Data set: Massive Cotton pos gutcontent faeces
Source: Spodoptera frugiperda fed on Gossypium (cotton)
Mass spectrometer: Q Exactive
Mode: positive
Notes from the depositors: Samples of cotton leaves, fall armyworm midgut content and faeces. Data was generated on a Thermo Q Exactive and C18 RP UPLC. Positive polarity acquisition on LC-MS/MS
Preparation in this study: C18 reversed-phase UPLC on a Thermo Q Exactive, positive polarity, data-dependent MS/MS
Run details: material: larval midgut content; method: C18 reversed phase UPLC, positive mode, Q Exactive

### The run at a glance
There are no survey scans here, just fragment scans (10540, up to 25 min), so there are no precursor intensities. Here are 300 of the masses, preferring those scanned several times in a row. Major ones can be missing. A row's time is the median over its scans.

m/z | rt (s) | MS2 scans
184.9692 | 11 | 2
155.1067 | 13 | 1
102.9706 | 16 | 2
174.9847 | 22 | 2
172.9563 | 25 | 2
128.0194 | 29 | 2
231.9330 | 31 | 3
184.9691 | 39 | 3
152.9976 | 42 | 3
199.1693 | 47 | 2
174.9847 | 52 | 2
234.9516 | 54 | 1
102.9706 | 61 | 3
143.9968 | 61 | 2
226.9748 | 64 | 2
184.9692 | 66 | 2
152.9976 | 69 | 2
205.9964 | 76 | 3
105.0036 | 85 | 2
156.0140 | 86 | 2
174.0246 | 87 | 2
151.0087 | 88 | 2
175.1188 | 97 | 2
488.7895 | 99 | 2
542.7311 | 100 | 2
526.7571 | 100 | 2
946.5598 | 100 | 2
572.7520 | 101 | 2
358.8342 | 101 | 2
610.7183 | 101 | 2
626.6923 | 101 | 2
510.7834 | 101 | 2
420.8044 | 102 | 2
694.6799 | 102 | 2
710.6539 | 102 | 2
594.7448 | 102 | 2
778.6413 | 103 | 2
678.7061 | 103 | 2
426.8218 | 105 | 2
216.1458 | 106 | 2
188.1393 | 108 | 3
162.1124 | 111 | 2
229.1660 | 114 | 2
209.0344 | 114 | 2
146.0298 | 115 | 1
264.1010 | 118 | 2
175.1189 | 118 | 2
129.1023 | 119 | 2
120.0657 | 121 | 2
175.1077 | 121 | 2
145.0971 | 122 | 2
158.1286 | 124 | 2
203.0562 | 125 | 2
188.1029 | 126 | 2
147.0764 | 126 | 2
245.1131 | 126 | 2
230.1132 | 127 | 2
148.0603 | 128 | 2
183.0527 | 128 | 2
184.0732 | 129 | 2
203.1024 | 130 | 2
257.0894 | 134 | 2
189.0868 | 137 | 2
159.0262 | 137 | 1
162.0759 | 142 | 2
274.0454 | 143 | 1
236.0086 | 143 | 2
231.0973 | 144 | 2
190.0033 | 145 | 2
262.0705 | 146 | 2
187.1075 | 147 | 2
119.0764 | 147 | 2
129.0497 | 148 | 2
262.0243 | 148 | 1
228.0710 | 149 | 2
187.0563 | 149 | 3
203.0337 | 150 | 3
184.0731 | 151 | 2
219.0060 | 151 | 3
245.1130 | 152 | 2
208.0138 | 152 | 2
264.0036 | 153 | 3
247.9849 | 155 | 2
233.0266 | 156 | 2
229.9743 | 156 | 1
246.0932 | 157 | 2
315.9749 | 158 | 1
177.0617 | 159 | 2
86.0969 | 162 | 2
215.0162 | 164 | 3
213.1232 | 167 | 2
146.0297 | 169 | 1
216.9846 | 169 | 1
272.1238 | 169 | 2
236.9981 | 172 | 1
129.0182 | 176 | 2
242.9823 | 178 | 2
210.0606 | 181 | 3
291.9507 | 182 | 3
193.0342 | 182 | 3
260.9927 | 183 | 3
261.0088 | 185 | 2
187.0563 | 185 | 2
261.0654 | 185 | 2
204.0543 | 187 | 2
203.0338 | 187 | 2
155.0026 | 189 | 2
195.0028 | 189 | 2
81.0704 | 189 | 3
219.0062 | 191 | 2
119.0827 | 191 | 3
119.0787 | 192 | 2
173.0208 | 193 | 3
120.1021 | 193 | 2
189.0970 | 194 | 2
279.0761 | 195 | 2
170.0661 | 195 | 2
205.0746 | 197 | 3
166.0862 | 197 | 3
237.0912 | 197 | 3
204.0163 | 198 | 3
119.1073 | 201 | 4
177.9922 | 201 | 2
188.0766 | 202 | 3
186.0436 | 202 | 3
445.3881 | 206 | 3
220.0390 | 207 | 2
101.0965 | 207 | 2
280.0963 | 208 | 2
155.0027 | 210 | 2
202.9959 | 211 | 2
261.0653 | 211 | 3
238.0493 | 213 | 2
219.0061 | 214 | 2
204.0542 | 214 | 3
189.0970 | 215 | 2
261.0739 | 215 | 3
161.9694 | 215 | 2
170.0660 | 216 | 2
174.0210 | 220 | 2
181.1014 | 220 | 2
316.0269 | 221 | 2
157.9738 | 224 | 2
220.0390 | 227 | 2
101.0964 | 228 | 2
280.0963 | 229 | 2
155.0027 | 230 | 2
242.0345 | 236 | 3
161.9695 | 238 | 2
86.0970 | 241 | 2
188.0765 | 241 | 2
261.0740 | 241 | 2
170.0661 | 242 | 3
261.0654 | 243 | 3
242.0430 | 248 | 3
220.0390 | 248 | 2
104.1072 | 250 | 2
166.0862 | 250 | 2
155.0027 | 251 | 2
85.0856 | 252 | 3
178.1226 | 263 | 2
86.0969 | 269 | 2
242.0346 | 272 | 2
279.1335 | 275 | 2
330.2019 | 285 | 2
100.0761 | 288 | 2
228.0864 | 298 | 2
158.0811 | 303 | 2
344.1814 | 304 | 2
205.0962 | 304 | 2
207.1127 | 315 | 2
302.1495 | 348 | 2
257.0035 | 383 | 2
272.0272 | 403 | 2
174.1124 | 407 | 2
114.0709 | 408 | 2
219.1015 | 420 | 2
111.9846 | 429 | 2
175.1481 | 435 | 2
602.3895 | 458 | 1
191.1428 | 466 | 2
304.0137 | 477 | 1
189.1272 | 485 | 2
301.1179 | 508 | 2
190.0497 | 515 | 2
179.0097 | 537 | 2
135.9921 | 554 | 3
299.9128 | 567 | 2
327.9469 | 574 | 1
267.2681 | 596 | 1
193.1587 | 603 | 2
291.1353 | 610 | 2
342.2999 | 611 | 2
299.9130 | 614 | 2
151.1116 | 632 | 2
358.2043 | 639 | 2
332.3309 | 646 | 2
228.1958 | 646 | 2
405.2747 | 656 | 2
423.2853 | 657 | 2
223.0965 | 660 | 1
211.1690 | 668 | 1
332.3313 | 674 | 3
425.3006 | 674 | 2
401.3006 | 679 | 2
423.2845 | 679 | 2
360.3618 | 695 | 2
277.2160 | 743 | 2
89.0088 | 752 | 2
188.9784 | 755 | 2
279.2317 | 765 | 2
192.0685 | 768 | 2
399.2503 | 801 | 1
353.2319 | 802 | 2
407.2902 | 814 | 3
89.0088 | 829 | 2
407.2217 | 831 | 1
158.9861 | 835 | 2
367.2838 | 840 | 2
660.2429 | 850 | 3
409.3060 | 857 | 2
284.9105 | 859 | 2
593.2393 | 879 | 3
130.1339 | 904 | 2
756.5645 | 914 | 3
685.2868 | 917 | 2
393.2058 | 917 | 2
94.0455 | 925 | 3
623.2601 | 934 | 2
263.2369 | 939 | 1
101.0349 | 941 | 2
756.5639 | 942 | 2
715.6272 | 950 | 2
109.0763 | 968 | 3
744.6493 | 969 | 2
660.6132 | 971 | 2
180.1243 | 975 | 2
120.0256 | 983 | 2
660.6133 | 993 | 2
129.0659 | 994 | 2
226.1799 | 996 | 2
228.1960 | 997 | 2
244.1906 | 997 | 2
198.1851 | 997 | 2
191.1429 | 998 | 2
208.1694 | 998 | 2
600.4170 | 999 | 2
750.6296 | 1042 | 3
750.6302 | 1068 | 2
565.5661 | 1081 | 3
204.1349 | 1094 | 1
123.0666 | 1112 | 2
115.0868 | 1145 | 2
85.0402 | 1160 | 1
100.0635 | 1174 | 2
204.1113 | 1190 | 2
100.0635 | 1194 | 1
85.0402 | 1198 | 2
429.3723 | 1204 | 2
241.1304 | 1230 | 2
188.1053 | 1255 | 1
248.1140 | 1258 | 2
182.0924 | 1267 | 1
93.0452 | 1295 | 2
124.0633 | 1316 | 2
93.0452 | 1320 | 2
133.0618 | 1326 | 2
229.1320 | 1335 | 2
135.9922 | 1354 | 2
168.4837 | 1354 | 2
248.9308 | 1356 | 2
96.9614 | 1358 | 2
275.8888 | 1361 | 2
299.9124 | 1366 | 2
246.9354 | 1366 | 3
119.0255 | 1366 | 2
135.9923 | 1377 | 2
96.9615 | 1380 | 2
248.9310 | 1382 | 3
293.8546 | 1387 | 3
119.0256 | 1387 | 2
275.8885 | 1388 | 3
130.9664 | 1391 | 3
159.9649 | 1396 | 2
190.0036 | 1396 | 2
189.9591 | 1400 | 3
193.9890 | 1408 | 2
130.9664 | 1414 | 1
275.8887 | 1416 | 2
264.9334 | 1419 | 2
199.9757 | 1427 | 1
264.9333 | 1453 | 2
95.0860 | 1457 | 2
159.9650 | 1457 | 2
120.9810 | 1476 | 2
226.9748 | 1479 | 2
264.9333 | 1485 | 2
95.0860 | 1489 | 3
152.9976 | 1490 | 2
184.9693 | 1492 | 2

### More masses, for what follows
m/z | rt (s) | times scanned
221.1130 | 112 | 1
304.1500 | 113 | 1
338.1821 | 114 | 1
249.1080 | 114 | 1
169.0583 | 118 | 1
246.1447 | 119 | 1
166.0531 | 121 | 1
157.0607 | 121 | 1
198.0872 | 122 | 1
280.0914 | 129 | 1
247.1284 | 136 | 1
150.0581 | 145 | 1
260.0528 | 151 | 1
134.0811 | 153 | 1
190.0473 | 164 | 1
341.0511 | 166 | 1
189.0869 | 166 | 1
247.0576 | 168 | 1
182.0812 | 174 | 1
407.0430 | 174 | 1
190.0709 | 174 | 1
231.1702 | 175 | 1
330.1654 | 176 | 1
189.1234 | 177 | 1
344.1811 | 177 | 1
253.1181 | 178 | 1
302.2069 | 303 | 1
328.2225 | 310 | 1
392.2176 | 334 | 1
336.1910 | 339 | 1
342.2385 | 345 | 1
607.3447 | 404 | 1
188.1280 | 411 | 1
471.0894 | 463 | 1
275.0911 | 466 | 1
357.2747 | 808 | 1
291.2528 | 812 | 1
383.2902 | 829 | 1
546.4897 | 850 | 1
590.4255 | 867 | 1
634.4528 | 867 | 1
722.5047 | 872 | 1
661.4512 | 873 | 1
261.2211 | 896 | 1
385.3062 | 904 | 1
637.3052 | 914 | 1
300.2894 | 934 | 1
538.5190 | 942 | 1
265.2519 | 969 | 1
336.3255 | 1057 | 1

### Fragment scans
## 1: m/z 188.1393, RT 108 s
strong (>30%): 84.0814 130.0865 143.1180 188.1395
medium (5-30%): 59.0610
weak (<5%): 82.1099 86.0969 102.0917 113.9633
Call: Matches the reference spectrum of NIL. Formula C8H17N3O2, ion [M+H]+, structure CC(N)=NCCCCC(N)C(=O)O. Belongs to Organic acids and derivatives / Carboxylic acids and derivatives.
Assigned peaks:
- m/z 59.0610 C2H7N2+ (C6H11NO2 lost)
- m/z 84.0814 C5H10N+ (C3H8N2O2 lost)
- m/z 86.0969 C5H12N+ (C3H6N2O2 lost)
- m/z 102.0917 C5H12NO+ (C3H6N2O lost)
- m/z 130.0865 C6H12NO2+ (piece *CCCCC(N)C(=O)O)
- m/z 143.1180 C7H15N2O+ (CH3NO lost)
- m/z 188.1395 C8H18N3O2+ (precursor)

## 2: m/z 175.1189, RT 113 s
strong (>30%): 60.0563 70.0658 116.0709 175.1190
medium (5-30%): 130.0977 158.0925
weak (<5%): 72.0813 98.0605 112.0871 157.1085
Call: C6H14N4O2, seen as [M+H]+. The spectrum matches Arginine, NC(N)=NCCCC(N)C(=O)O (MSI level 2). Compound class: Organic acids and derivatives > Carboxylic acids and derivatives.
Assigned peaks:
- m/z 70.0658 C4H8N+ (C2H7N3O2 lost)
- m/z 72.0813 C4H10N+ (C2H5N3O2 lost)
- m/z 98.0605 C5H8NO+ (CH7N3O lost)
- m/z 112.0871 C5H10N3+ (CH5NO2 lost)
- m/z 116.0709 C5H10NO2+ (piece *CCCC(N)C(=O)O)
- m/z 130.0977 C5H12N3O+ (CH3NO lost)
- m/z 157.1085 C6H13N4O+ (H2O lost)
- m/z 158.0925 C6H12N3O2+ (NH3 lost)
- m/z 175.1190 C6H15N4O2+ (precursor)

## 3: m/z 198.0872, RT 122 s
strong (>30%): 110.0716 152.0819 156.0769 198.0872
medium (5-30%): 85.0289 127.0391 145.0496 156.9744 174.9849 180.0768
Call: [M+H]+ of N-Acetylhistidine (C8H11N3O3); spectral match. CC(=O)NC(Cc1c[nH]cn1)C(=O)O.
Assigned peaks:
- m/z 85.0289 C4H5O2+ (C4H7N3O lost)
- m/z 110.0716 C5H8N3+ histidine immonium
- m/z 127.0391 C6H7O3+ (C2H5N3 lost)
- m/z 152.0819 C7H10N3O+ (CH2O2 lost)
- m/z 156.0769 C6H10N3O2+ (C2H2O lost)
- m/z 180.0768 C8H10N3O2+ (H2O lost)
- m/z 198.0872 C8H12N3O3+ (precursor)

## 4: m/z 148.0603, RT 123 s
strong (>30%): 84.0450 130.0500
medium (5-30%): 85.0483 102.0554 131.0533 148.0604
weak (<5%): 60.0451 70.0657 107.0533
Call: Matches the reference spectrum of glutamic acid. Formula C5H9NO4, ion [M+H]+, structure NC(CCC(=O)O)C(=O)O.
Assigned peaks:
- m/z 84.0450 C4H6NO+ (CH2O2 + H2O lost)
- m/z 102.0554 C4H8NO2+ (CH2O2 lost)
- m/z 130.0500 C5H8NO3+ (H2O lost)
- m/z 148.0604 C5H10NO4+ (precursor)

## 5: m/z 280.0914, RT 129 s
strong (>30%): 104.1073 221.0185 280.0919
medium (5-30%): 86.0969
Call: Glycero-3-phosphocholine, C[N+](C)(C)CCOP(=O)([O-])OCC(O)CO or a close isomer (C8H20NO6P, [M+Na]+). Class: Glycerophospholipids.
Structure candidates for C8H20NO6P [M+Na]+, most likely first:
- 0.49 Glycero-3-phosphocholine, C[N+](C)(C)CCOP(=O)([O-])OCC(O)CO
- 0.51 none of these
Assigned peaks:
- m/z 86.0969 C5H12N+ (C3H8NaO6P lost)
- m/z 104.1073 C5H14NO+ (C3H6NaO5P lost)
- m/z 221.0185 C5H11NaO6P+ (C3H9N lost)
- m/z 280.0919 C8H20NNaO6P+ (precursor)

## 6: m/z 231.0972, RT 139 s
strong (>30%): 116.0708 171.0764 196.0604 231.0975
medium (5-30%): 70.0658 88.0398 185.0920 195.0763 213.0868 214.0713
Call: Tentatively Aspartyl-proline, NC(CC(=O)O)C(=O)N1CCCC1C(=O)O or a related isomer (C9H14N2O5, [M+H]+).
Structure candidates for C9H14N2O5 [M+H]+, most likely first:
- 0.41 Aspartyl-proline, NC(CC(=O)O)C(=O)N1CCCC1C(=O)O
- 0.59 none of these
Assigned peaks:
- m/z 70.0658 C4H8N+ (C5H7NO5 lost)
- m/z 88.0398 C3H6NO2+ (C6H9NO3 lost)
- m/z 116.0708 C5H10NO2+ (C4H5NO3 lost)
- m/z 171.0764 C7H11N2O3+ (C2H4O2 lost)
- m/z 185.0920 C8H13N2O3+ (CH2O2 lost)
- m/z 195.0763 C9H11N2O3+ (2 H2O lost)
- m/z 196.0604 C9H10NO4+ (H2O + NH3 lost)
- m/z 213.0868 C9H13N2O4+ (H2O lost)
- m/z 214.0713 C9H12NO5+ (NH3 lost)
- m/z 231.0975 C9H15N2O5+ (precursor)

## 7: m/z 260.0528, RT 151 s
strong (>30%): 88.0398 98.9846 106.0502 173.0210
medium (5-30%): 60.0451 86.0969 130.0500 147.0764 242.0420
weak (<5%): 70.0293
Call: Tentatively glycero-3-phosphoserine, NC(COP(=O)(O)OCC(O)CO)C(=O)O or a related isomer (C6H14NO8P, [M+H]+).
Structure candidates for C6H14NO8P [M+H]+, most likely first:
- 0.43 glycero-3-phosphoserine, NC(COP(=O)(O)OCC(O)CO)C(=O)O
- 0.05 NC(COP(=O)(O)OC(CO)CO)C(=O)O
- 0.52 none of these
Assigned peaks:
- m/z 60.0451 C2H6NO+
- m/z 70.0293 C3H4NO+
- m/z 86.0969 C5H12N+ (CH3O8P lost)
- m/z 88.0398 C3H6NO2+ (C3H9O6P lost)
- m/z 98.9846 H4O4P+ (C6H11NO4 lost)
- m/z 106.0502 C3H8NO3+ (C3H7O5P lost)
- m/z 130.0500 C5H8NO3+
- m/z 173.0210 C3H10O6P+ (C3H5NO2 lost)

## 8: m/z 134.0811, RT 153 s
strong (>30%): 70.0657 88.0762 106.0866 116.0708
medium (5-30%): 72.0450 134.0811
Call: [M+H]+ of N,N-Bis(2-hydroxyethyl)formamide (C5H11NO3); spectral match. O=CN(CCO)CCO.
Assigned peaks:
- m/z 70.0657 C4H8N+ (CH2O2 + H2O lost)
- m/z 72.0450 C3H6NO+ (C2H6O2 lost)
- m/z 88.0762 C4H10NO+ (CH2O2 lost)
- m/z 106.0866 C4H12NO2+ (CO lost)
- m/z 116.0708 C5H10NO2+ (H2O lost)
- m/z 134.0811 C5H12NO3+ (precursor)

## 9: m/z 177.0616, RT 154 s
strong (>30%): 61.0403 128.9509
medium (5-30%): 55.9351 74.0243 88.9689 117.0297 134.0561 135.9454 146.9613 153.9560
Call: [M+H]+ of C4H8N4O4; probably Allantoic acid, NC(=O)NC(NC(N)=O)C(=O)O or a near isomer.
Structure candidates for C4H8N4O4 [M+H]+, most likely first:
- 0.33 Allantoic acid, NC(=O)NC(NC(N)=O)C(=O)O
- 0.67 none of these
Assigned peaks:
- m/z 74.0243 C2H4NO2+ (C2H5N3O2 lost)
- m/z 117.0297 C3H5N2O3+ (CH4N2O lost)
- m/z 134.0561 C3H8N3O3+ (HNCO lost)

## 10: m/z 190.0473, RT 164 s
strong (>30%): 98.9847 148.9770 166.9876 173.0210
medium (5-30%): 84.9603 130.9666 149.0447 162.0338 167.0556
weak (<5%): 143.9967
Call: Tentatively Glycerol 3-phosphate, O=P(O)(O)OCC(O)CO or a related isomer (C3H9O6P, [M+NH4]+).
Structure candidates for C3H9O6P [M+NH4]+, most likely first:
- 0.24 Glycerol 3-phosphate, O=P(O)(O)OCC(O)CO
- 0.24 Glycerol 2-phosphate, O=P(O)(O)OC(CO)CO
- 0.03 1,1-dihydroxypropan-2-yl dihydrogen phosphate, CC(OP(=O)(O)O)C(O)O
- 0.49 none of these
Assigned peaks:
- m/z 98.9847 H4O4P+ (C3H9NO2 lost)
- m/z 173.0210 C3H10O6P+ (NH3 lost)

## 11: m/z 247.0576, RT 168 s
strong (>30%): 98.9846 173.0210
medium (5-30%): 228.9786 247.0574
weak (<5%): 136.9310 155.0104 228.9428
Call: Likely glycero-3-phospho-(1'-glycerol), O=P(O)(OCC(O)CO)OCC(O)CO (C6H15O8P, [M+H]+).
Structure candidates for C6H15O8P [M+H]+, most likely first:
- 0.71 glycero-3-phospho-(1'-glycerol), O=P(O)(OCC(O)CO)OCC(O)CO
- 0.04 O=P(O)(OCC(O)CO)OC(CO)CO
- 0.25 none of these
Assigned peaks:
- m/z 98.9846 H4O4P+ (C6H12O4 lost)
- m/z 173.0210 C3H10O6P+ (C3H6O2 lost)
- m/z 247.0574 C6H16O8P+ (precursor)

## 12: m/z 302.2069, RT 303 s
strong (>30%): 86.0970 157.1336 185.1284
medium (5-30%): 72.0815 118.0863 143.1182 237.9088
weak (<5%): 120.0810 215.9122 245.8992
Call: Tentatively Ala-Ile-Val, CCC(C)C(NC(=O)C(C)N)C(=O)NC(C(=O)O)C(C)C or a related isomer (C14H27N3O4, [M+H]+).
Structure candidates for C14H27N3O4 [M+H]+, most likely first:
- 0.35 Ala-Ile-Val, CCC(C)C(NC(=O)C(C)N)C(=O)NC(C(=O)O)C(C)C
- 0.06 Ala-Leu-Val, CC(C)CC(NC(=O)C(C)N)C(=O)NC(C(=O)O)C(C)C
- 0.59 none of these
Assigned peaks:
- m/z 72.0815 C4H10N+
- m/z 86.0970 C5H12N+
- m/z 118.0863 C5H12NO2+ (C9H16N2O2 lost)
- m/z 120.0810 C8H10N+
- m/z 143.1182 C7H15N2O+ (C7H13NO3 lost)
- m/z 157.1336 C8H17N2O+ (C6H11NO3 lost)
- m/z 185.1284 C9H17N2O2+ (C5H11NO2 lost)

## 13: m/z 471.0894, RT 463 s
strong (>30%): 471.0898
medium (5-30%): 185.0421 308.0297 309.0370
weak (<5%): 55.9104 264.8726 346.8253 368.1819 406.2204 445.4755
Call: [M+Na]+ of C21H20O11; probably Kaempferol-3-O-glucoside, O=c1c(OC2OC(CO)C(O)C(O)C2O)c(-c2ccc(O)cc2)oc2cc(O)cc(O)c12 or a near isomer. Class: Flavonoids.
Assigned peaks:
- m/z 185.0421 C6H10NaO5+
- m/z 308.0297 C15H9NaO6+•
- m/z 309.0370 C15H10NaO6+ (C6H10O5 lost)
- m/z 471.0898 C21H20NaO11+ (precursor)

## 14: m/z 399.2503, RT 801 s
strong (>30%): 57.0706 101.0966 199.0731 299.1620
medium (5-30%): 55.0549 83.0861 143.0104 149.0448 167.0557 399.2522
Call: Best structure, with high confidence: Tri(butoxyethyl)phosphate, CCCCOCCOP(=O)(OCCOCCCC)OCCOCCCC (C18H39O7P, [M+H]+). Class: Organic phosphoric acids and derivatives.
Structure candidates for C18H39O7P [M+H]+, most likely first:
- 0.96 Tri(butoxyethyl)phosphate, CCCCOCCOP(=O)(OCCOCCCC)OCCOCCCC
- 0.04 none of these
Assigned peaks:
- m/z 55.0549 C4H7+
- m/z 57.0706 C4H9+ (piece *CCCC)
- m/z 83.0861 C6H11+
- m/z 101.0966 C6H13O+ (piece *CCOCCCC)
- m/z 143.0104 C2H8O5P+
- m/z 199.0731 C6H16O5P+
- m/z 299.1620 C12H28O6P+ (piece *OP(=O)(OCCOCCCC)OCCOCCCC)
- m/z 399.2522 C18H40O7P+ (precursor)

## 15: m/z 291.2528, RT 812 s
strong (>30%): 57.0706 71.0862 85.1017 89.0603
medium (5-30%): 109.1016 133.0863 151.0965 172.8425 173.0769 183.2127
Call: Tentatively 2-[2-(2-decoxyethoxy)ethoxy]ethanol, CCCCCCCCCCOCCOCCOCCO or a related isomer (C16H34O4, [M+H]+). Class: Organooxygen compounds.
Structure candidates for C16H34O4 [M+H]+, most likely first:
- 0.42 2-[2-(2-decoxyethoxy)ethoxy]ethanol, CCCCCCCCCCOCCOCCOCCO
- 0.58 none of these
Assigned peaks:
- m/z 57.0706 C4H9+
- m/z 71.0862 C5H11+
- m/z 85.1017 C6H13+
- m/z 109.1016 C8H13+
- m/z 151.0965 C6H15O4+ (C10H20 lost)

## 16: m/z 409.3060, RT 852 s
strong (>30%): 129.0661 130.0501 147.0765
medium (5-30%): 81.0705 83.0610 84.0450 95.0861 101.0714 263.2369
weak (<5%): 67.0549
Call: Tentatively the lipid FA 18:2 amide of glutamine (C23H40N2O4, [M+H]+).
Assigned peaks:
- m/z 67.0549 C5H7+
- m/z 81.0705 C6H9+
- m/z 83.0610 C4H7N2+
- m/z 84.0450 C4H6NO+
- m/z 95.0861 C7H11+
- m/z 101.0714 C4H9N2O+
- m/z 129.0661 C5H9N2O2+
- m/z 130.0501 C5H8NO3+
- m/z 147.0765 C5H11N2O3+
- m/z 263.2369 C18H31O+ (C5H10N2O3 lost)

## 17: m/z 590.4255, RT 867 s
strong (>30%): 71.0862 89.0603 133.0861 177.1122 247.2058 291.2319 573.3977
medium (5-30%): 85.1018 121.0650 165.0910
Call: Tentatively CCCCCCCCCc1ccc(OCCOCCOCCOCCOCCOCCOCCOCCO)cc1 or a related isomer (C31H56O9, [M+NH4]+). Class: Phenol ethers.
Structure candidates for C31H56O9 [M+NH4]+, most likely first:
- 0.30 CCCCCCCCCc1ccc(OCCOCCOCCOCCOCCOCCOCCOCCO)cc1
- 0.20 CCCCCCC(C)(C)c1ccc(OCCOCCOCCOCCOCCOCCOCCOCCO)cc1
- 0.50 none of these
Assigned peaks:
- m/z 71.0862 C5H11+
- m/z 85.1018 C6H13+
- m/z 121.0650 C8H9O+
- m/z 165.0910 C10H13O2+
- m/z 247.2058 C17H27O+
- m/z 291.2319 C19H31O2+

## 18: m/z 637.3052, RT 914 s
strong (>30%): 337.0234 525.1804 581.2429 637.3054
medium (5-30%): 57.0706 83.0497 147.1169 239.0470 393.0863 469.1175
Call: [M+H]+ of C33H50O8P2; best candidate, uncertain: CC(C)(C)c1ccc(OP2(=O)OCC3(CO2)COP(=O)(Oc2ccc(C(C)(C)C)cc2C(C)(C)C)OC3)c(C(C)(C)C)c1. Class: Organic phosphoric acids and derivatives.
Structure candidates for C33H50O8P2 [M+H]+, most likely first:
- 0.65 CC(C)(C)c1ccc(OP2(=O)OCC3(CO2)COP(=O)(Oc2ccc(C(C)(C)C)cc2C(C)(C)C)OC3)c(C(C)(C)C)c1
- 0.35 none of these
Assigned peaks:
- m/z 57.0706 C4H9+
- m/z 83.0497 C5H7O+
- m/z 147.1169 C11H15+
- m/z 239.0470 C11H12O4P+
- m/z 393.0863 C15H23O8P2+
- m/z 469.1175 C21H27O8P2+ (C12H24 lost)
- m/z 525.1804 C25H35O8P2+ (C8H16 lost)
- m/z 581.2429 C29H43O8P2+ (C4H8 lost)
- m/z 637.3054 C33H51O8P2+ (precursor)

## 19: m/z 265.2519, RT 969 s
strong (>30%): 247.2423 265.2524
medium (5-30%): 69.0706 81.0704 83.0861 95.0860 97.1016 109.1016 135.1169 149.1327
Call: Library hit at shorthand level: FA 18:1 | C18H34O2 | [M+H-H2O]+. The chain is known only by its carbons and double bonds. Compound class: fatty acid.
Assigned peaks:
- m/z 69.0706 C5H9+ (C13H24O lost)
- m/z 81.0704 C6H9+ (C12H24O lost)
- m/z 83.0861 C6H11+ (C12H22O lost)
- m/z 95.0860 C7H11+ (C11H22O lost)
- m/z 97.1016 C7H13+ (C11H20O lost)
- m/z 109.1016 C8H13+ (C10H20O lost)
- m/z 135.1169 C10H15+ (C8H18O lost)
- m/z 149.1327 C11H17+ (C7H16O lost)
- m/z 247.2423 C18H31+ (H2O lost)
- m/z 265.2524 C18H33O+ (precursor)

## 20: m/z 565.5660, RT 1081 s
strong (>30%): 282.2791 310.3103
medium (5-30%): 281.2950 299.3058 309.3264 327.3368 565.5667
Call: [M+H]+ of C36H72N2O2; probably N-[2-(hexadecanoylamino)ethyl]octadecanamide, CCCCCCCCCCCCCCCCCC(=O)NCCNC(=O)CCCCCCCCCCCCCCC or a near isomer. Class: Fatty Acyls.
Assigned peaks:
- m/z 281.2950 C18H37N2+
- m/z 282.2791 C18H36NO+
- m/z 299.3058 C18H39N2O+
- m/z 309.3264 C20H41N2+
- m/z 310.3103 C20H40NO+
- m/z 565.5667 C36H73N2O2+ (precursor)

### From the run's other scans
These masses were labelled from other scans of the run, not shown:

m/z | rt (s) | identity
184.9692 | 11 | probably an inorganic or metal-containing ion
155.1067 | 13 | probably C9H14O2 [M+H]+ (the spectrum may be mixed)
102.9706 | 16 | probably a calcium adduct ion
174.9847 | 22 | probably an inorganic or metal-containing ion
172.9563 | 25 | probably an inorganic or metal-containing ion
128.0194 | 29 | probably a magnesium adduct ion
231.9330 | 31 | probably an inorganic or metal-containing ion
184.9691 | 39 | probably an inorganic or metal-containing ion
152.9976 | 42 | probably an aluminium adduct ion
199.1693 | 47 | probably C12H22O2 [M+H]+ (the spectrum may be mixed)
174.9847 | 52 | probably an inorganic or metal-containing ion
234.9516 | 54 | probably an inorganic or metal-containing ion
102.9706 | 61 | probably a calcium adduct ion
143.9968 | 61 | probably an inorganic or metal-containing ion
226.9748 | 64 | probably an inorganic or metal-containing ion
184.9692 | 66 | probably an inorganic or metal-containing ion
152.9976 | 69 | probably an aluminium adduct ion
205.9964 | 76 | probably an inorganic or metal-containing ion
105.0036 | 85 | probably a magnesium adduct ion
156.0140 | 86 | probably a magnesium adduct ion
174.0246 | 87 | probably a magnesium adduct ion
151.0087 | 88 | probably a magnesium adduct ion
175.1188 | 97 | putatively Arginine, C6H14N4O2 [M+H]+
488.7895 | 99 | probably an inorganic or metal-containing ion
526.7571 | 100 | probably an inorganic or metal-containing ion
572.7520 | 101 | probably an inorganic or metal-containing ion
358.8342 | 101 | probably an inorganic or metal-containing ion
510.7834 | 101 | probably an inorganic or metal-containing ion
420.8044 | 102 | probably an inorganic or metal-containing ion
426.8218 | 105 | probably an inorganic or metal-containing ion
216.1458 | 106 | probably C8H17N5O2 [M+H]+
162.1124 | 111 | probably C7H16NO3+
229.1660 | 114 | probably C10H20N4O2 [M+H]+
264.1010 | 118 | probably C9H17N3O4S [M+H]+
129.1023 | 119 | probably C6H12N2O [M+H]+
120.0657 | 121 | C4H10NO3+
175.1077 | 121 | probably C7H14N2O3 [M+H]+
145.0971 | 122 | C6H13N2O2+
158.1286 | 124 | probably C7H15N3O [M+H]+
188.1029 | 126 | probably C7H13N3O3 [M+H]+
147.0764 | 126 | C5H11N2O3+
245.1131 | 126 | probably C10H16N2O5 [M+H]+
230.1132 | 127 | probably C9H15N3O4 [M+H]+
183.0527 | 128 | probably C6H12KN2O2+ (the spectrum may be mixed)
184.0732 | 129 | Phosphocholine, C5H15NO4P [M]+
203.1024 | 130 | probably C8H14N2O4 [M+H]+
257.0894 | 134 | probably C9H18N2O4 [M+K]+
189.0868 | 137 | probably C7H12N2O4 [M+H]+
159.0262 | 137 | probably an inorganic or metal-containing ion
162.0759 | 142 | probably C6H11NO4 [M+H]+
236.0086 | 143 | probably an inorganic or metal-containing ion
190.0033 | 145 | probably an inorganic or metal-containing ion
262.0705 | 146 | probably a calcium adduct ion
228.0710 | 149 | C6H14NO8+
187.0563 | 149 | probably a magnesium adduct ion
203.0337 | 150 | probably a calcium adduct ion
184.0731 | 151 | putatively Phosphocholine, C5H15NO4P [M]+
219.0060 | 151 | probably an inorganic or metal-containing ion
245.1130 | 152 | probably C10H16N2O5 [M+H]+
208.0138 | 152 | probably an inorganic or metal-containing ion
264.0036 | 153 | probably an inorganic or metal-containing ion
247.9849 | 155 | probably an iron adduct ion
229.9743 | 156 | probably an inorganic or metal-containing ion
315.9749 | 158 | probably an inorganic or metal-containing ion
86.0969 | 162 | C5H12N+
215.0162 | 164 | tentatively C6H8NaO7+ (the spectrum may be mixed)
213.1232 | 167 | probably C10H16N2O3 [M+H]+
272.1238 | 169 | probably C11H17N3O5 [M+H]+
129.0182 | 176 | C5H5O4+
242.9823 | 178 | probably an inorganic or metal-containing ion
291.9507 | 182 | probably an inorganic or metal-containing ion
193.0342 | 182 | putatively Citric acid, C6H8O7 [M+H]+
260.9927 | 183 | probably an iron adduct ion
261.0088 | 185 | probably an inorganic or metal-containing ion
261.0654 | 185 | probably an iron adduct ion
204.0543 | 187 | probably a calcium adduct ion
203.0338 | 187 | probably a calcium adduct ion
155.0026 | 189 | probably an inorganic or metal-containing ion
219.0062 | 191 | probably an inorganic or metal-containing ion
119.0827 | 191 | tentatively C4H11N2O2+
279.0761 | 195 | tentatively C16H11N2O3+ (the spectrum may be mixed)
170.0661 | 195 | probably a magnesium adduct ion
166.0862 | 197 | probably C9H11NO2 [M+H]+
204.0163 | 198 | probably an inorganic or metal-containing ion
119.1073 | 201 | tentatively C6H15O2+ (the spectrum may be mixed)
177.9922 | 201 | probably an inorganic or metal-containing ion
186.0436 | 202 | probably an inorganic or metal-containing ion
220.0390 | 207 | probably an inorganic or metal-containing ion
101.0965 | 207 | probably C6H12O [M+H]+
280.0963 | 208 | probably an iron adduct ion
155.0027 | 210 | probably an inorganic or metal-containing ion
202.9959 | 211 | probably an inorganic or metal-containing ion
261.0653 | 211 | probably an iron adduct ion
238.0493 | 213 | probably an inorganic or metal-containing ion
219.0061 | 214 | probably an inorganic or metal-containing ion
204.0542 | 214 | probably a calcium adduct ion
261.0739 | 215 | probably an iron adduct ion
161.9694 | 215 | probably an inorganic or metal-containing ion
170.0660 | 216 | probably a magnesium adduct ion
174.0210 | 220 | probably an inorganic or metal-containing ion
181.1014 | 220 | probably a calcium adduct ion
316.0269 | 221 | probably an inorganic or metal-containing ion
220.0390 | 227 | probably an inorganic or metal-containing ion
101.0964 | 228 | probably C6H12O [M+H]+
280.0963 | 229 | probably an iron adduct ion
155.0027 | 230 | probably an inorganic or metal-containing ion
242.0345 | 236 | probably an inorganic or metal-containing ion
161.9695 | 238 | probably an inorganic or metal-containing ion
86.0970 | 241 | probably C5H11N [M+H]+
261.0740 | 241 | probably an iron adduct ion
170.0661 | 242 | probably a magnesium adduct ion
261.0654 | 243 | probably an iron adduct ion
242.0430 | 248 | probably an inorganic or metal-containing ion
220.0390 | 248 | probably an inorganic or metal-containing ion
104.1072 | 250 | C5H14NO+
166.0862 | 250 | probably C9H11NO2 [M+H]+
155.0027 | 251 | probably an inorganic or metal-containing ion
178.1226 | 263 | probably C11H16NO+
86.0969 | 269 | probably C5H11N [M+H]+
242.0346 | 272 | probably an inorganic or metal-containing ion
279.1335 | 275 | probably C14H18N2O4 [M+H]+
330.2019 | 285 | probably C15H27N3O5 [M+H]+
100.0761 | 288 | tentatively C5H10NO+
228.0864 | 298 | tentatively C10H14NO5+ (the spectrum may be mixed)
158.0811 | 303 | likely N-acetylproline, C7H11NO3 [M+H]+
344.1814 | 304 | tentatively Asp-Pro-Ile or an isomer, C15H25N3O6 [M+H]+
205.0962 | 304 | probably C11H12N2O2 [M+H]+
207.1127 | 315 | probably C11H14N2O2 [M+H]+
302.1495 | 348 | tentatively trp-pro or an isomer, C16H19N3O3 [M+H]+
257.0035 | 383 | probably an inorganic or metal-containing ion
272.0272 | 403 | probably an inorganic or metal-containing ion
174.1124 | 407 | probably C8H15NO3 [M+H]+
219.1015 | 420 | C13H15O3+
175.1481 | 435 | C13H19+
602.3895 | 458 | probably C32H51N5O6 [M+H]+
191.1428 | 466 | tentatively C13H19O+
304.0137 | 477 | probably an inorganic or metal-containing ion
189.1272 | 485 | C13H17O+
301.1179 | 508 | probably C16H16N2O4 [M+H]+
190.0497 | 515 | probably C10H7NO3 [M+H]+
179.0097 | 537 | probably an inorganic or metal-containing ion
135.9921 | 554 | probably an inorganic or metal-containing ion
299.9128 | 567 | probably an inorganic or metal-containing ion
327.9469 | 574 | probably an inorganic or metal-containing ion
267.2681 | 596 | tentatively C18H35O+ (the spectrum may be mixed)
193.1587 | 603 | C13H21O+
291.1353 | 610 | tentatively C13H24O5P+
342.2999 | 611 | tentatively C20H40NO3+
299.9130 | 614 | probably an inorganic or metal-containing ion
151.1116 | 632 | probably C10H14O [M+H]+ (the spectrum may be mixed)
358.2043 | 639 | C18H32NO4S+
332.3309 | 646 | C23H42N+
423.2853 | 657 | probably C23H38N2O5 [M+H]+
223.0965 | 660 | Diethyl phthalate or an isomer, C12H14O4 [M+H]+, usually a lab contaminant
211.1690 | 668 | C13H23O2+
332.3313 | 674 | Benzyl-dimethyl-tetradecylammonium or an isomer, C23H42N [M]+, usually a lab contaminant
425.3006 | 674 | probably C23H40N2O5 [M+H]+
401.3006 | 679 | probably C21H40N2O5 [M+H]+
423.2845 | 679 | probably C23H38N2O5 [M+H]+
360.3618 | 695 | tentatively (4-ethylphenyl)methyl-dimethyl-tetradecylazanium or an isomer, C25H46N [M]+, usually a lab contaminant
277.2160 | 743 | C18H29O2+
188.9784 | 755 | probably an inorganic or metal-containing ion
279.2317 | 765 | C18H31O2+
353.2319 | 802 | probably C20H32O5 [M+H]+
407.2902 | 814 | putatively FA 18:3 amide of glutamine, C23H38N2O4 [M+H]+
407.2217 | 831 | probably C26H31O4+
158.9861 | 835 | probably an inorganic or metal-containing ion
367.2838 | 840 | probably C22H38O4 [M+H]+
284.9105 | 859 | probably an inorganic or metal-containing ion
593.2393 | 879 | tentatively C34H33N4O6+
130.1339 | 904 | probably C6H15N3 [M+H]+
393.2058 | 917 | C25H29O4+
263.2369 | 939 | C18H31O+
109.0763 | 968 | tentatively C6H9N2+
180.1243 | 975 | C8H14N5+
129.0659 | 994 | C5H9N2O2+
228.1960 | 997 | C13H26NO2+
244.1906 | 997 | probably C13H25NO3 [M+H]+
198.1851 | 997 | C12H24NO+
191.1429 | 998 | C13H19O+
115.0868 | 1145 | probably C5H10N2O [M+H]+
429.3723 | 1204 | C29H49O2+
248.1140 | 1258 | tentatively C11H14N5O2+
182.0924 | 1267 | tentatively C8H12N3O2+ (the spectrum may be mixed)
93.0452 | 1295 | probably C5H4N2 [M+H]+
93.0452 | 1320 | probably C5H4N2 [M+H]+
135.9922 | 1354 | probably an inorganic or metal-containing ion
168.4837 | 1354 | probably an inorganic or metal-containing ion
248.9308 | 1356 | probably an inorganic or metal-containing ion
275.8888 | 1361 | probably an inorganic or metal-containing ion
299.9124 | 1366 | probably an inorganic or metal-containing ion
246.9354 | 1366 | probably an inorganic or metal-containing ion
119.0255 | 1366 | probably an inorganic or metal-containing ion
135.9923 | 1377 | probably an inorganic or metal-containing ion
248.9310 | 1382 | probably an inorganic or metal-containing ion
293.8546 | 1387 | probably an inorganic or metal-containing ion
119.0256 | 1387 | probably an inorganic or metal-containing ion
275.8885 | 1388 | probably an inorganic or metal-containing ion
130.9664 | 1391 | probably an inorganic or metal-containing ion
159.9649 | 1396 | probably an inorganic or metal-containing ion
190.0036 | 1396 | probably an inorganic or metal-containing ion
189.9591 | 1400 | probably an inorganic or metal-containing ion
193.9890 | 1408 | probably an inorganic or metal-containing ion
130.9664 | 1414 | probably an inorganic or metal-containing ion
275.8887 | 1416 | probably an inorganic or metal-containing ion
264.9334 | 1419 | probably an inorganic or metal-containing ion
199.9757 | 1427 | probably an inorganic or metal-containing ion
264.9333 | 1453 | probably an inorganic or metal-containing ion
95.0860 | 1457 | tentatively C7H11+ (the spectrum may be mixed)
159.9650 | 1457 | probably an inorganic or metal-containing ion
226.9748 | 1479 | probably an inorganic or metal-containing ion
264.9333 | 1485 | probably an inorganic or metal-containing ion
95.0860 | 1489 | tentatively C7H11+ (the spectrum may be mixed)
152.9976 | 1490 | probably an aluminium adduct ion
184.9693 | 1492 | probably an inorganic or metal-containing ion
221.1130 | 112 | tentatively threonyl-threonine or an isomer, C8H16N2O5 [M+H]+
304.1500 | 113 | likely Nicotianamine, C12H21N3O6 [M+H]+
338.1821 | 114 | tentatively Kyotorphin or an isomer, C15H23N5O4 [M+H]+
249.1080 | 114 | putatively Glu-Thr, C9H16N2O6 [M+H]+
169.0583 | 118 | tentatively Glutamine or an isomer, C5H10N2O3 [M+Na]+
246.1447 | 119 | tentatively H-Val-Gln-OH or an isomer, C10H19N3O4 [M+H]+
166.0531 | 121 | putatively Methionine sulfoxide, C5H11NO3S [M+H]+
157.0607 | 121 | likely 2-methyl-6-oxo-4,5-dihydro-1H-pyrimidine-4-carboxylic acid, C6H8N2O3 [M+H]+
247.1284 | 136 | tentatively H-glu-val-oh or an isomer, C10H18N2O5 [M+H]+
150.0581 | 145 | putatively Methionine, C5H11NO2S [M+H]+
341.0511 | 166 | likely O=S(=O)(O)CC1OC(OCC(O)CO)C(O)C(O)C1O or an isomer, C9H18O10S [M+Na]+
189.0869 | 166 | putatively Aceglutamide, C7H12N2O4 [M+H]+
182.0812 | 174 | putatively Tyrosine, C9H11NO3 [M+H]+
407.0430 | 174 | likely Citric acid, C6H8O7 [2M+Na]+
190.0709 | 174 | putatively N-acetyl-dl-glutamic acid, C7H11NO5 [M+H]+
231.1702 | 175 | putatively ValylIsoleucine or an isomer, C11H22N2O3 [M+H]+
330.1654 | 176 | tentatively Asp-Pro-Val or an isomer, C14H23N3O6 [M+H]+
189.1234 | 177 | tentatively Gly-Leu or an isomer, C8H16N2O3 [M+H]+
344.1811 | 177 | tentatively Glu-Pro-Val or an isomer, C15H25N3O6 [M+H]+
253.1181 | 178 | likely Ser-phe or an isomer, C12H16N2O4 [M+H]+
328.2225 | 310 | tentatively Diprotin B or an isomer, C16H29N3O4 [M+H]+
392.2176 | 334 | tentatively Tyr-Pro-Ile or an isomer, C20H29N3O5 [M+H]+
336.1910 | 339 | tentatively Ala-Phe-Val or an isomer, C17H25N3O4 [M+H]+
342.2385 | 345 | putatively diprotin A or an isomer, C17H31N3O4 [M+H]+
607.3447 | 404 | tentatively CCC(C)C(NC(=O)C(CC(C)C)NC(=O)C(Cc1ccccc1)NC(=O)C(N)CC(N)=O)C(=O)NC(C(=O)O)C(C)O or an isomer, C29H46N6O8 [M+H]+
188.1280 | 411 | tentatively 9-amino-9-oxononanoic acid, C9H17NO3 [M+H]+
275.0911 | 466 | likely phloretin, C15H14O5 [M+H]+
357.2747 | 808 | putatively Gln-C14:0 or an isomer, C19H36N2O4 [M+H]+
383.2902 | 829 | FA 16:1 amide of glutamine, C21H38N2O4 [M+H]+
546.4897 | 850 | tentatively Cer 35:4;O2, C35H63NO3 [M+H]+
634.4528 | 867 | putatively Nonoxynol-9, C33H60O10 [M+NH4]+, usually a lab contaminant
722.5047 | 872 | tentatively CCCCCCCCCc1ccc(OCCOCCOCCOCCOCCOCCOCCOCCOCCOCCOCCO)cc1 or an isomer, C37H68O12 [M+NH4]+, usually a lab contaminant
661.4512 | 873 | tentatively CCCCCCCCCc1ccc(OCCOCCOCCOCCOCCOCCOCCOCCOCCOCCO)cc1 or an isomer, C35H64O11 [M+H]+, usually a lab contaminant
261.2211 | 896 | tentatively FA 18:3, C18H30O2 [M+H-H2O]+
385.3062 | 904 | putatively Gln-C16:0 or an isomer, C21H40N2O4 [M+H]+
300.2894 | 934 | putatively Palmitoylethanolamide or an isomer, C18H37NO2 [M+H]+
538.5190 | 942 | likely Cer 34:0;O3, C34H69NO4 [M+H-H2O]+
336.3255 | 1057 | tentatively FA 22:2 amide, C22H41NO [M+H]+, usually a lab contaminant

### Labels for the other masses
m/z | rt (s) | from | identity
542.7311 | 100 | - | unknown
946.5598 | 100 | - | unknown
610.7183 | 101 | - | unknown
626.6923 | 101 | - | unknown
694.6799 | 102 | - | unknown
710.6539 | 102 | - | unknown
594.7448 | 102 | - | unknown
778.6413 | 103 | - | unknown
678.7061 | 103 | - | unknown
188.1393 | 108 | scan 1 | putatively NIL, C8H17N3O2 [M+H]+
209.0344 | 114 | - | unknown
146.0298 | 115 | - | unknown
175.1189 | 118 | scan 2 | putatively Arginine, C6H14N4O2 [M+H]+
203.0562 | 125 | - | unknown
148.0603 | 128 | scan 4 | putatively glutamic acid, C5H9NO4 [M+H]+
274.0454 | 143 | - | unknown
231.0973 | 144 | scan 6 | tentatively Aspartyl-proline or an isomer, C9H14N2O5 [M+H]+
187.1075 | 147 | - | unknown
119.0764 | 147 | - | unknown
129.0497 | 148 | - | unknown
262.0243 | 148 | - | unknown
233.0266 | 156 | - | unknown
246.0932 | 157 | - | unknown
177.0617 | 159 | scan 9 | likely Allantoic acid or an isomer, C4H8N4O4 [M+H]+
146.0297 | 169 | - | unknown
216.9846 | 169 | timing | probably [M+2Na-H]+ of the molecule that gives 190.0473 (tentatively Glycerol 3-phosphate or an isomer)
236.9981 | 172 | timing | probably [M+2Na-H]+ of the molecule that gives 407.0430 (likely Citric acid)
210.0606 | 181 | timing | probably [M+NH4]+ of the molecule that gives 193.0342 (putatively Citric acid)
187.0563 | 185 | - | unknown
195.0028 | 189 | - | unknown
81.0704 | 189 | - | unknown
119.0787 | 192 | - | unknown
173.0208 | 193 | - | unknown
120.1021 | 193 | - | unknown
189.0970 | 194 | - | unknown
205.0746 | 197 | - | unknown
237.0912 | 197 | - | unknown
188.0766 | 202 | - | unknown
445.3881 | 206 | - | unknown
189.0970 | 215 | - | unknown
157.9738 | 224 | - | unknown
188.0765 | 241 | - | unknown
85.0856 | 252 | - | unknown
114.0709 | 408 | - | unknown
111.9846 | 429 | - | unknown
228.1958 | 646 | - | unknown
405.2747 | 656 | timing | probably [M+H-H2O]+ of the molecule that gives 423.2853 (C23H38N2O5)
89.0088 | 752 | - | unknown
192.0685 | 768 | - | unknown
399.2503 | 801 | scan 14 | Tri(butoxyethyl)phosphate, C18H39O7P [M+H]+, usually a lab contaminant
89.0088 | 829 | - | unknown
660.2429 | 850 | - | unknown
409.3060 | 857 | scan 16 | tentatively FA 18:2 amide of glutamine, C23H40N2O4 [M+H]+
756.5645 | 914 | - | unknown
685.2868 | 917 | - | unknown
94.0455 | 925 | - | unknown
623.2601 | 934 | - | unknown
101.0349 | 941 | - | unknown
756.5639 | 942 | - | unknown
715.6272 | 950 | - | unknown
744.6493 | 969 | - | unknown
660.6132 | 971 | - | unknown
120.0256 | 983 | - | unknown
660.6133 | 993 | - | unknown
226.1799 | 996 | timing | probably [M+H-H2O]+ of the molecule that gives 244.1906 (C13H25NO3)
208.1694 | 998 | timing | probably [M+H-2H2O]+ of the molecule that gives 244.1906 (C13H25NO3)
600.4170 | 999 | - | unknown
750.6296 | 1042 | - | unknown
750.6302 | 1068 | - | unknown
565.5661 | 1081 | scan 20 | likely N-[2-(hexadecanoylamino)ethyl]octadecanamide or an isomer, C36H72N2O2 [M+H]+, usually a lab contaminant
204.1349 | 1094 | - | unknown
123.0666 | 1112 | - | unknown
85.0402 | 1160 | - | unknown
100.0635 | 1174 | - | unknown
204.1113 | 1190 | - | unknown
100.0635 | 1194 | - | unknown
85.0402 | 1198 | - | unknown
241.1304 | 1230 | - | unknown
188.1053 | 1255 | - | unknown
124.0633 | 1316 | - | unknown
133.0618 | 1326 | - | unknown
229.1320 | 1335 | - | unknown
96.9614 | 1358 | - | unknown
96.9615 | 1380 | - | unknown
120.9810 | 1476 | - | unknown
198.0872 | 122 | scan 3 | putatively N-Acetylhistidine, C8H11N3O3 [M+H]+
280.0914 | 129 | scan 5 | Glycero-3-phosphocholine or an isomer, C8H20NO6P [M+Na]+
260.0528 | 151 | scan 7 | tentatively glycero-3-phosphoserine or an isomer, C6H14NO8P [M+H]+
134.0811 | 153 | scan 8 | putatively N,N-Bis(2-hydroxyethyl)formamide, C5H11NO3 [M+H]+, usually a lab contaminant
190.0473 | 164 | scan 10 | tentatively Glycerol 3-phosphate or an isomer, C3H9O6P [M+NH4]+
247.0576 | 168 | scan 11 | likely glycero-3-phospho-(1'-glycerol), C6H15O8P [M+H]+
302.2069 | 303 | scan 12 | tentatively Ala-Ile-Val or an isomer, C14H27N3O4 [M+H]+
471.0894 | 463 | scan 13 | likely Kaempferol-3-O-glucoside or an isomer, C21H20O11 [M+Na]+
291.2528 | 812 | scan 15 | tentatively 2-[2-(2-decoxyethoxy)ethoxy]ethanol or an isomer, C16H34O4 [M+H]+, usually a lab contaminant
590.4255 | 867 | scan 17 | tentatively CCCCCCCCCc1ccc(OCCOCCOCCOCCOCCOCCOCCOCCO)cc1 or an isomer, C31H56O9 [M+NH4]+, usually a lab contaminant
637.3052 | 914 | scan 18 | tentatively CC(C)(C)c1ccc(OP2(=O)OCC3(CO2)COP(=O)(Oc2ccc(C(C)(C)C)cc2C(C)(C)C)OC3)c(C(C)(C)C)c1, C33H50O8P2 [M+H]+, usually a lab contaminant
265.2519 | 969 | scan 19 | putatively FA 18:1, C18H34O2 [M+H-H2O]+

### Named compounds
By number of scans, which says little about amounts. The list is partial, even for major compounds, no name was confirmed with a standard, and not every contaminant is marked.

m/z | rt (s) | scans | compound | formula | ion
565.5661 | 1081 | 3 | likely N-[2-(hexadecanoylamino)ethyl]octadecanamide or an isomer, usually a lab contaminant | C36H72N2O2 | [M+H]+
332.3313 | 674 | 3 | Benzyl-dimethyl-tetradecylammonium or an isomer, usually a lab contaminant | C23H42N | [M]+
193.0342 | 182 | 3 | putatively Citric acid | C6H8O7 | [M+H]+
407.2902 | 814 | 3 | putatively FA 18:3 amide of glutamine | C23H38N2O4 | [M+H]+
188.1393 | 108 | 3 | putatively NIL | C8H17N3O2 | [M+H]+
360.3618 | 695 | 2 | tentatively (4-ethylphenyl)methyl-dimethyl-tetradecylazanium or an isomer, usually a lab contaminant | C25H46N | [M]+
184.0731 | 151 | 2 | putatively Phosphocholine | C5H15NO4P | [M]+
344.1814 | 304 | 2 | tentatively Asp-Pro-Ile or an isomer | C15H25N3O6 | [M+H]+
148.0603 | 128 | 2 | putatively glutamic acid | C5H9NO4 | [M+H]+
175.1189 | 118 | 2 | putatively Arginine | C6H14N4O2 | [M+H]+
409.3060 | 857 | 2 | tentatively FA 18:2 amide of glutamine | C23H40N2O4 | [M+H]+
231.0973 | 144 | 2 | tentatively Aspartyl-proline or an isomer | C9H14N2O5 | [M+H]+
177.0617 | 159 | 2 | likely Allantoic acid or an isomer | C4H8N4O4 | [M+H]+
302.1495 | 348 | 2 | tentatively trp-pro or an isomer | C16H19N3O3 | [M+H]+
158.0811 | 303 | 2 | likely N-acetylproline | C7H11NO3 | [M+H]+
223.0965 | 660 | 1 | Diethyl phthalate or an isomer, usually a lab contaminant | C12H14O4 | [M+H]+
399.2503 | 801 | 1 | Tri(butoxyethyl)phosphate, usually a lab contaminant | C18H39O7P | [M+H]+
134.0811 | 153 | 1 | putatively N,N-Bis(2-hydroxyethyl)formamide, usually a lab contaminant | C5H11NO3 | [M+H]+
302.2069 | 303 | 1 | tentatively Ala-Ile-Val or an isomer | C14H27N3O4 | [M+H]+
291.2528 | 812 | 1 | tentatively 2-[2-(2-decoxyethoxy)ethoxy]ethanol or an isomer, usually a lab contaminant | C16H34O4 | [M+H]+
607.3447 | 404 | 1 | tentatively CCC(C)C(NC(=O)C(CC(C)C)NC(=O)C(Cc1ccccc1)NC(=O)C(N)CC(N)=O)C(=O)NC(C(=O)O)C(C)O or an isomer | C29H46N6O8 | [M+H]+
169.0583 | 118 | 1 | tentatively Glutamine or an isomer | C5H10N2O3 | [M+Na]+
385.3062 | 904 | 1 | putatively Gln-C16:0 or an isomer | C21H40N2O4 | [M+H]+
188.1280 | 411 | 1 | tentatively 9-amino-9-oxononanoic acid | C9H17NO3 | [M+H]+
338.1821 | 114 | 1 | tentatively Kyotorphin or an isomer | C15H23N5O4 | [M+H]+
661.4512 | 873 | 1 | tentatively CCCCCCCCCc1ccc(OCCOCCOCCOCCOCCOCCOCCOCCOCCOCCO)cc1 or an isomer, usually a lab contaminant | C35H64O11 | [M+H]+
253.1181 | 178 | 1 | likely Ser-phe or an isomer | C12H16N2O4 | [M+H]+
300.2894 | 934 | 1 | putatively Palmitoylethanolamide or an isomer | C18H37NO2 | [M+H]+
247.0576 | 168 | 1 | likely glycero-3-phospho-(1'-glycerol) | C6H15O8P | [M+H]+
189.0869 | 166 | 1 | putatively Aceglutamide | C7H12N2O4 | [M+H]+
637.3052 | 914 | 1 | tentatively CC(C)(C)c1ccc(OP2(=O)OCC3(CO2)COP(=O)(Oc2ccc(C(C)(C)C)cc2C(C)(C)C)OC3)c(C(C)(C)C)c1, usually a lab contaminant | C33H50O8P2 | [M+H]+
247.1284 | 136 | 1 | tentatively H-glu-val-oh or an isomer | C10H18N2O5 | [M+H]+
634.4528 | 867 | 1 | putatively Nonoxynol-9, usually a lab contaminant | C33H60O10 | [M+NH4]+
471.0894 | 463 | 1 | likely Kaempferol-3-O-glucoside or an isomer | C21H20O11 | [M+Na]+
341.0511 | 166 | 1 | likely O=S(=O)(O)CC1OC(OCC(O)CO)C(O)C(O)C1O or an isomer | C9H18O10S | [M+Na]+
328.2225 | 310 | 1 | tentatively Diprotin B or an isomer | C16H29N3O4 | [M+H]+
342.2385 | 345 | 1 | putatively diprotin A or an isomer | C17H31N3O4 | [M+H]+
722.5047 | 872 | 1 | tentatively CCCCCCCCCc1ccc(OCCOCCOCCOCCOCCOCCOCCOCCOCCOCCOCCO)cc1 or an isomer, usually a lab contaminant | C37H68O12 | [M+NH4]+
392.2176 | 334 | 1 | tentatively Tyr-Pro-Ile or an isomer | C20H29N3O5 | [M+H]+
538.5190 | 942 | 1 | likely Cer 34:0;O3 | C34H69NO4 | [M+H-H2O]+
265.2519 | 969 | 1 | putatively FA 18:1 | C18H34O2 | [M+H-H2O]+
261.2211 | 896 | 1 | tentatively FA 18:3 | C18H30O2 | [M+H-H2O]+
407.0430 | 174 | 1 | likely Citric acid | C6H8O7 | [2M+Na]+
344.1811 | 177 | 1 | tentatively Glu-Pro-Val or an isomer | C15H25N3O6 | [M+H]+
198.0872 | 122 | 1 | putatively N-Acetylhistidine | C8H11N3O3 | [M+H]+
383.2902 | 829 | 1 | FA 16:1 amide of glutamine | C21H38N2O4 | [M+H]+
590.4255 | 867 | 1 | tentatively CCCCCCCCCc1ccc(OCCOCCOCCOCCOCCOCCOCCOCCO)cc1 or an isomer, usually a lab contaminant | C31H56O9 | [M+NH4]+
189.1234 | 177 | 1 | tentatively Gly-Leu or an isomer | C8H16N2O3 | [M+H]+
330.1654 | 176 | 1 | tentatively Asp-Pro-Val or an isomer | C14H23N3O6 | [M+H]+
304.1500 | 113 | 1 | likely Nicotianamine | C12H21N3O6 | [M+H]+
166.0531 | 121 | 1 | putatively Methionine sulfoxide | C5H11NO3S | [M+H]+
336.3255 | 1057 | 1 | tentatively FA 22:2 amide, usually a lab contaminant | C22H41NO | [M+H]+
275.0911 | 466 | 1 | likely phloretin | C15H14O5 | [M+H]+
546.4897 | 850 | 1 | tentatively Cer 35:4;O2 | C35H63NO3 | [M+H]+
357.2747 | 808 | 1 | putatively Gln-C14:0 or an isomer | C19H36N2O4 | [M+H]+
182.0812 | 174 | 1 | putatively Tyrosine | C9H11NO3 | [M+H]+
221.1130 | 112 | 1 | tentatively threonyl-threonine or an isomer | C8H16N2O5 | [M+H]+
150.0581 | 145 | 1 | putatively Methionine | C5H11NO2S | [M+H]+
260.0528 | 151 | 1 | tentatively glycero-3-phosphoserine or an isomer | C6H14NO8P | [M+H]+
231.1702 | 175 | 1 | putatively ValylIsoleucine or an isomer | C11H22N2O3 | [M+H]+
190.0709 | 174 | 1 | putatively N-acetyl-dl-glutamic acid | C7H11NO5 | [M+H]+
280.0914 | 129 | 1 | Glycero-3-phosphocholine or an isomer | C8H20NO6P | [M+Na]+
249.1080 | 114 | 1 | putatively Glu-Thr | C9H16N2O6 | [M+H]+
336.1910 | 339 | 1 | tentatively Ala-Phe-Val or an isomer | C17H25N3O4 | [M+H]+
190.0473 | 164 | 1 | tentatively Glycerol 3-phosphate or an isomer | C3H9O6P | [M+NH4]+
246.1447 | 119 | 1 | tentatively H-Val-Gln-OH or an isomer | C10H19N3O4 | [M+H]+
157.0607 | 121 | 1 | likely 2-methyl-6-oxo-4,5-dihydro-1H-pyrimidine-4-carboxylic acid | C6H8N2O3 | [M+H]+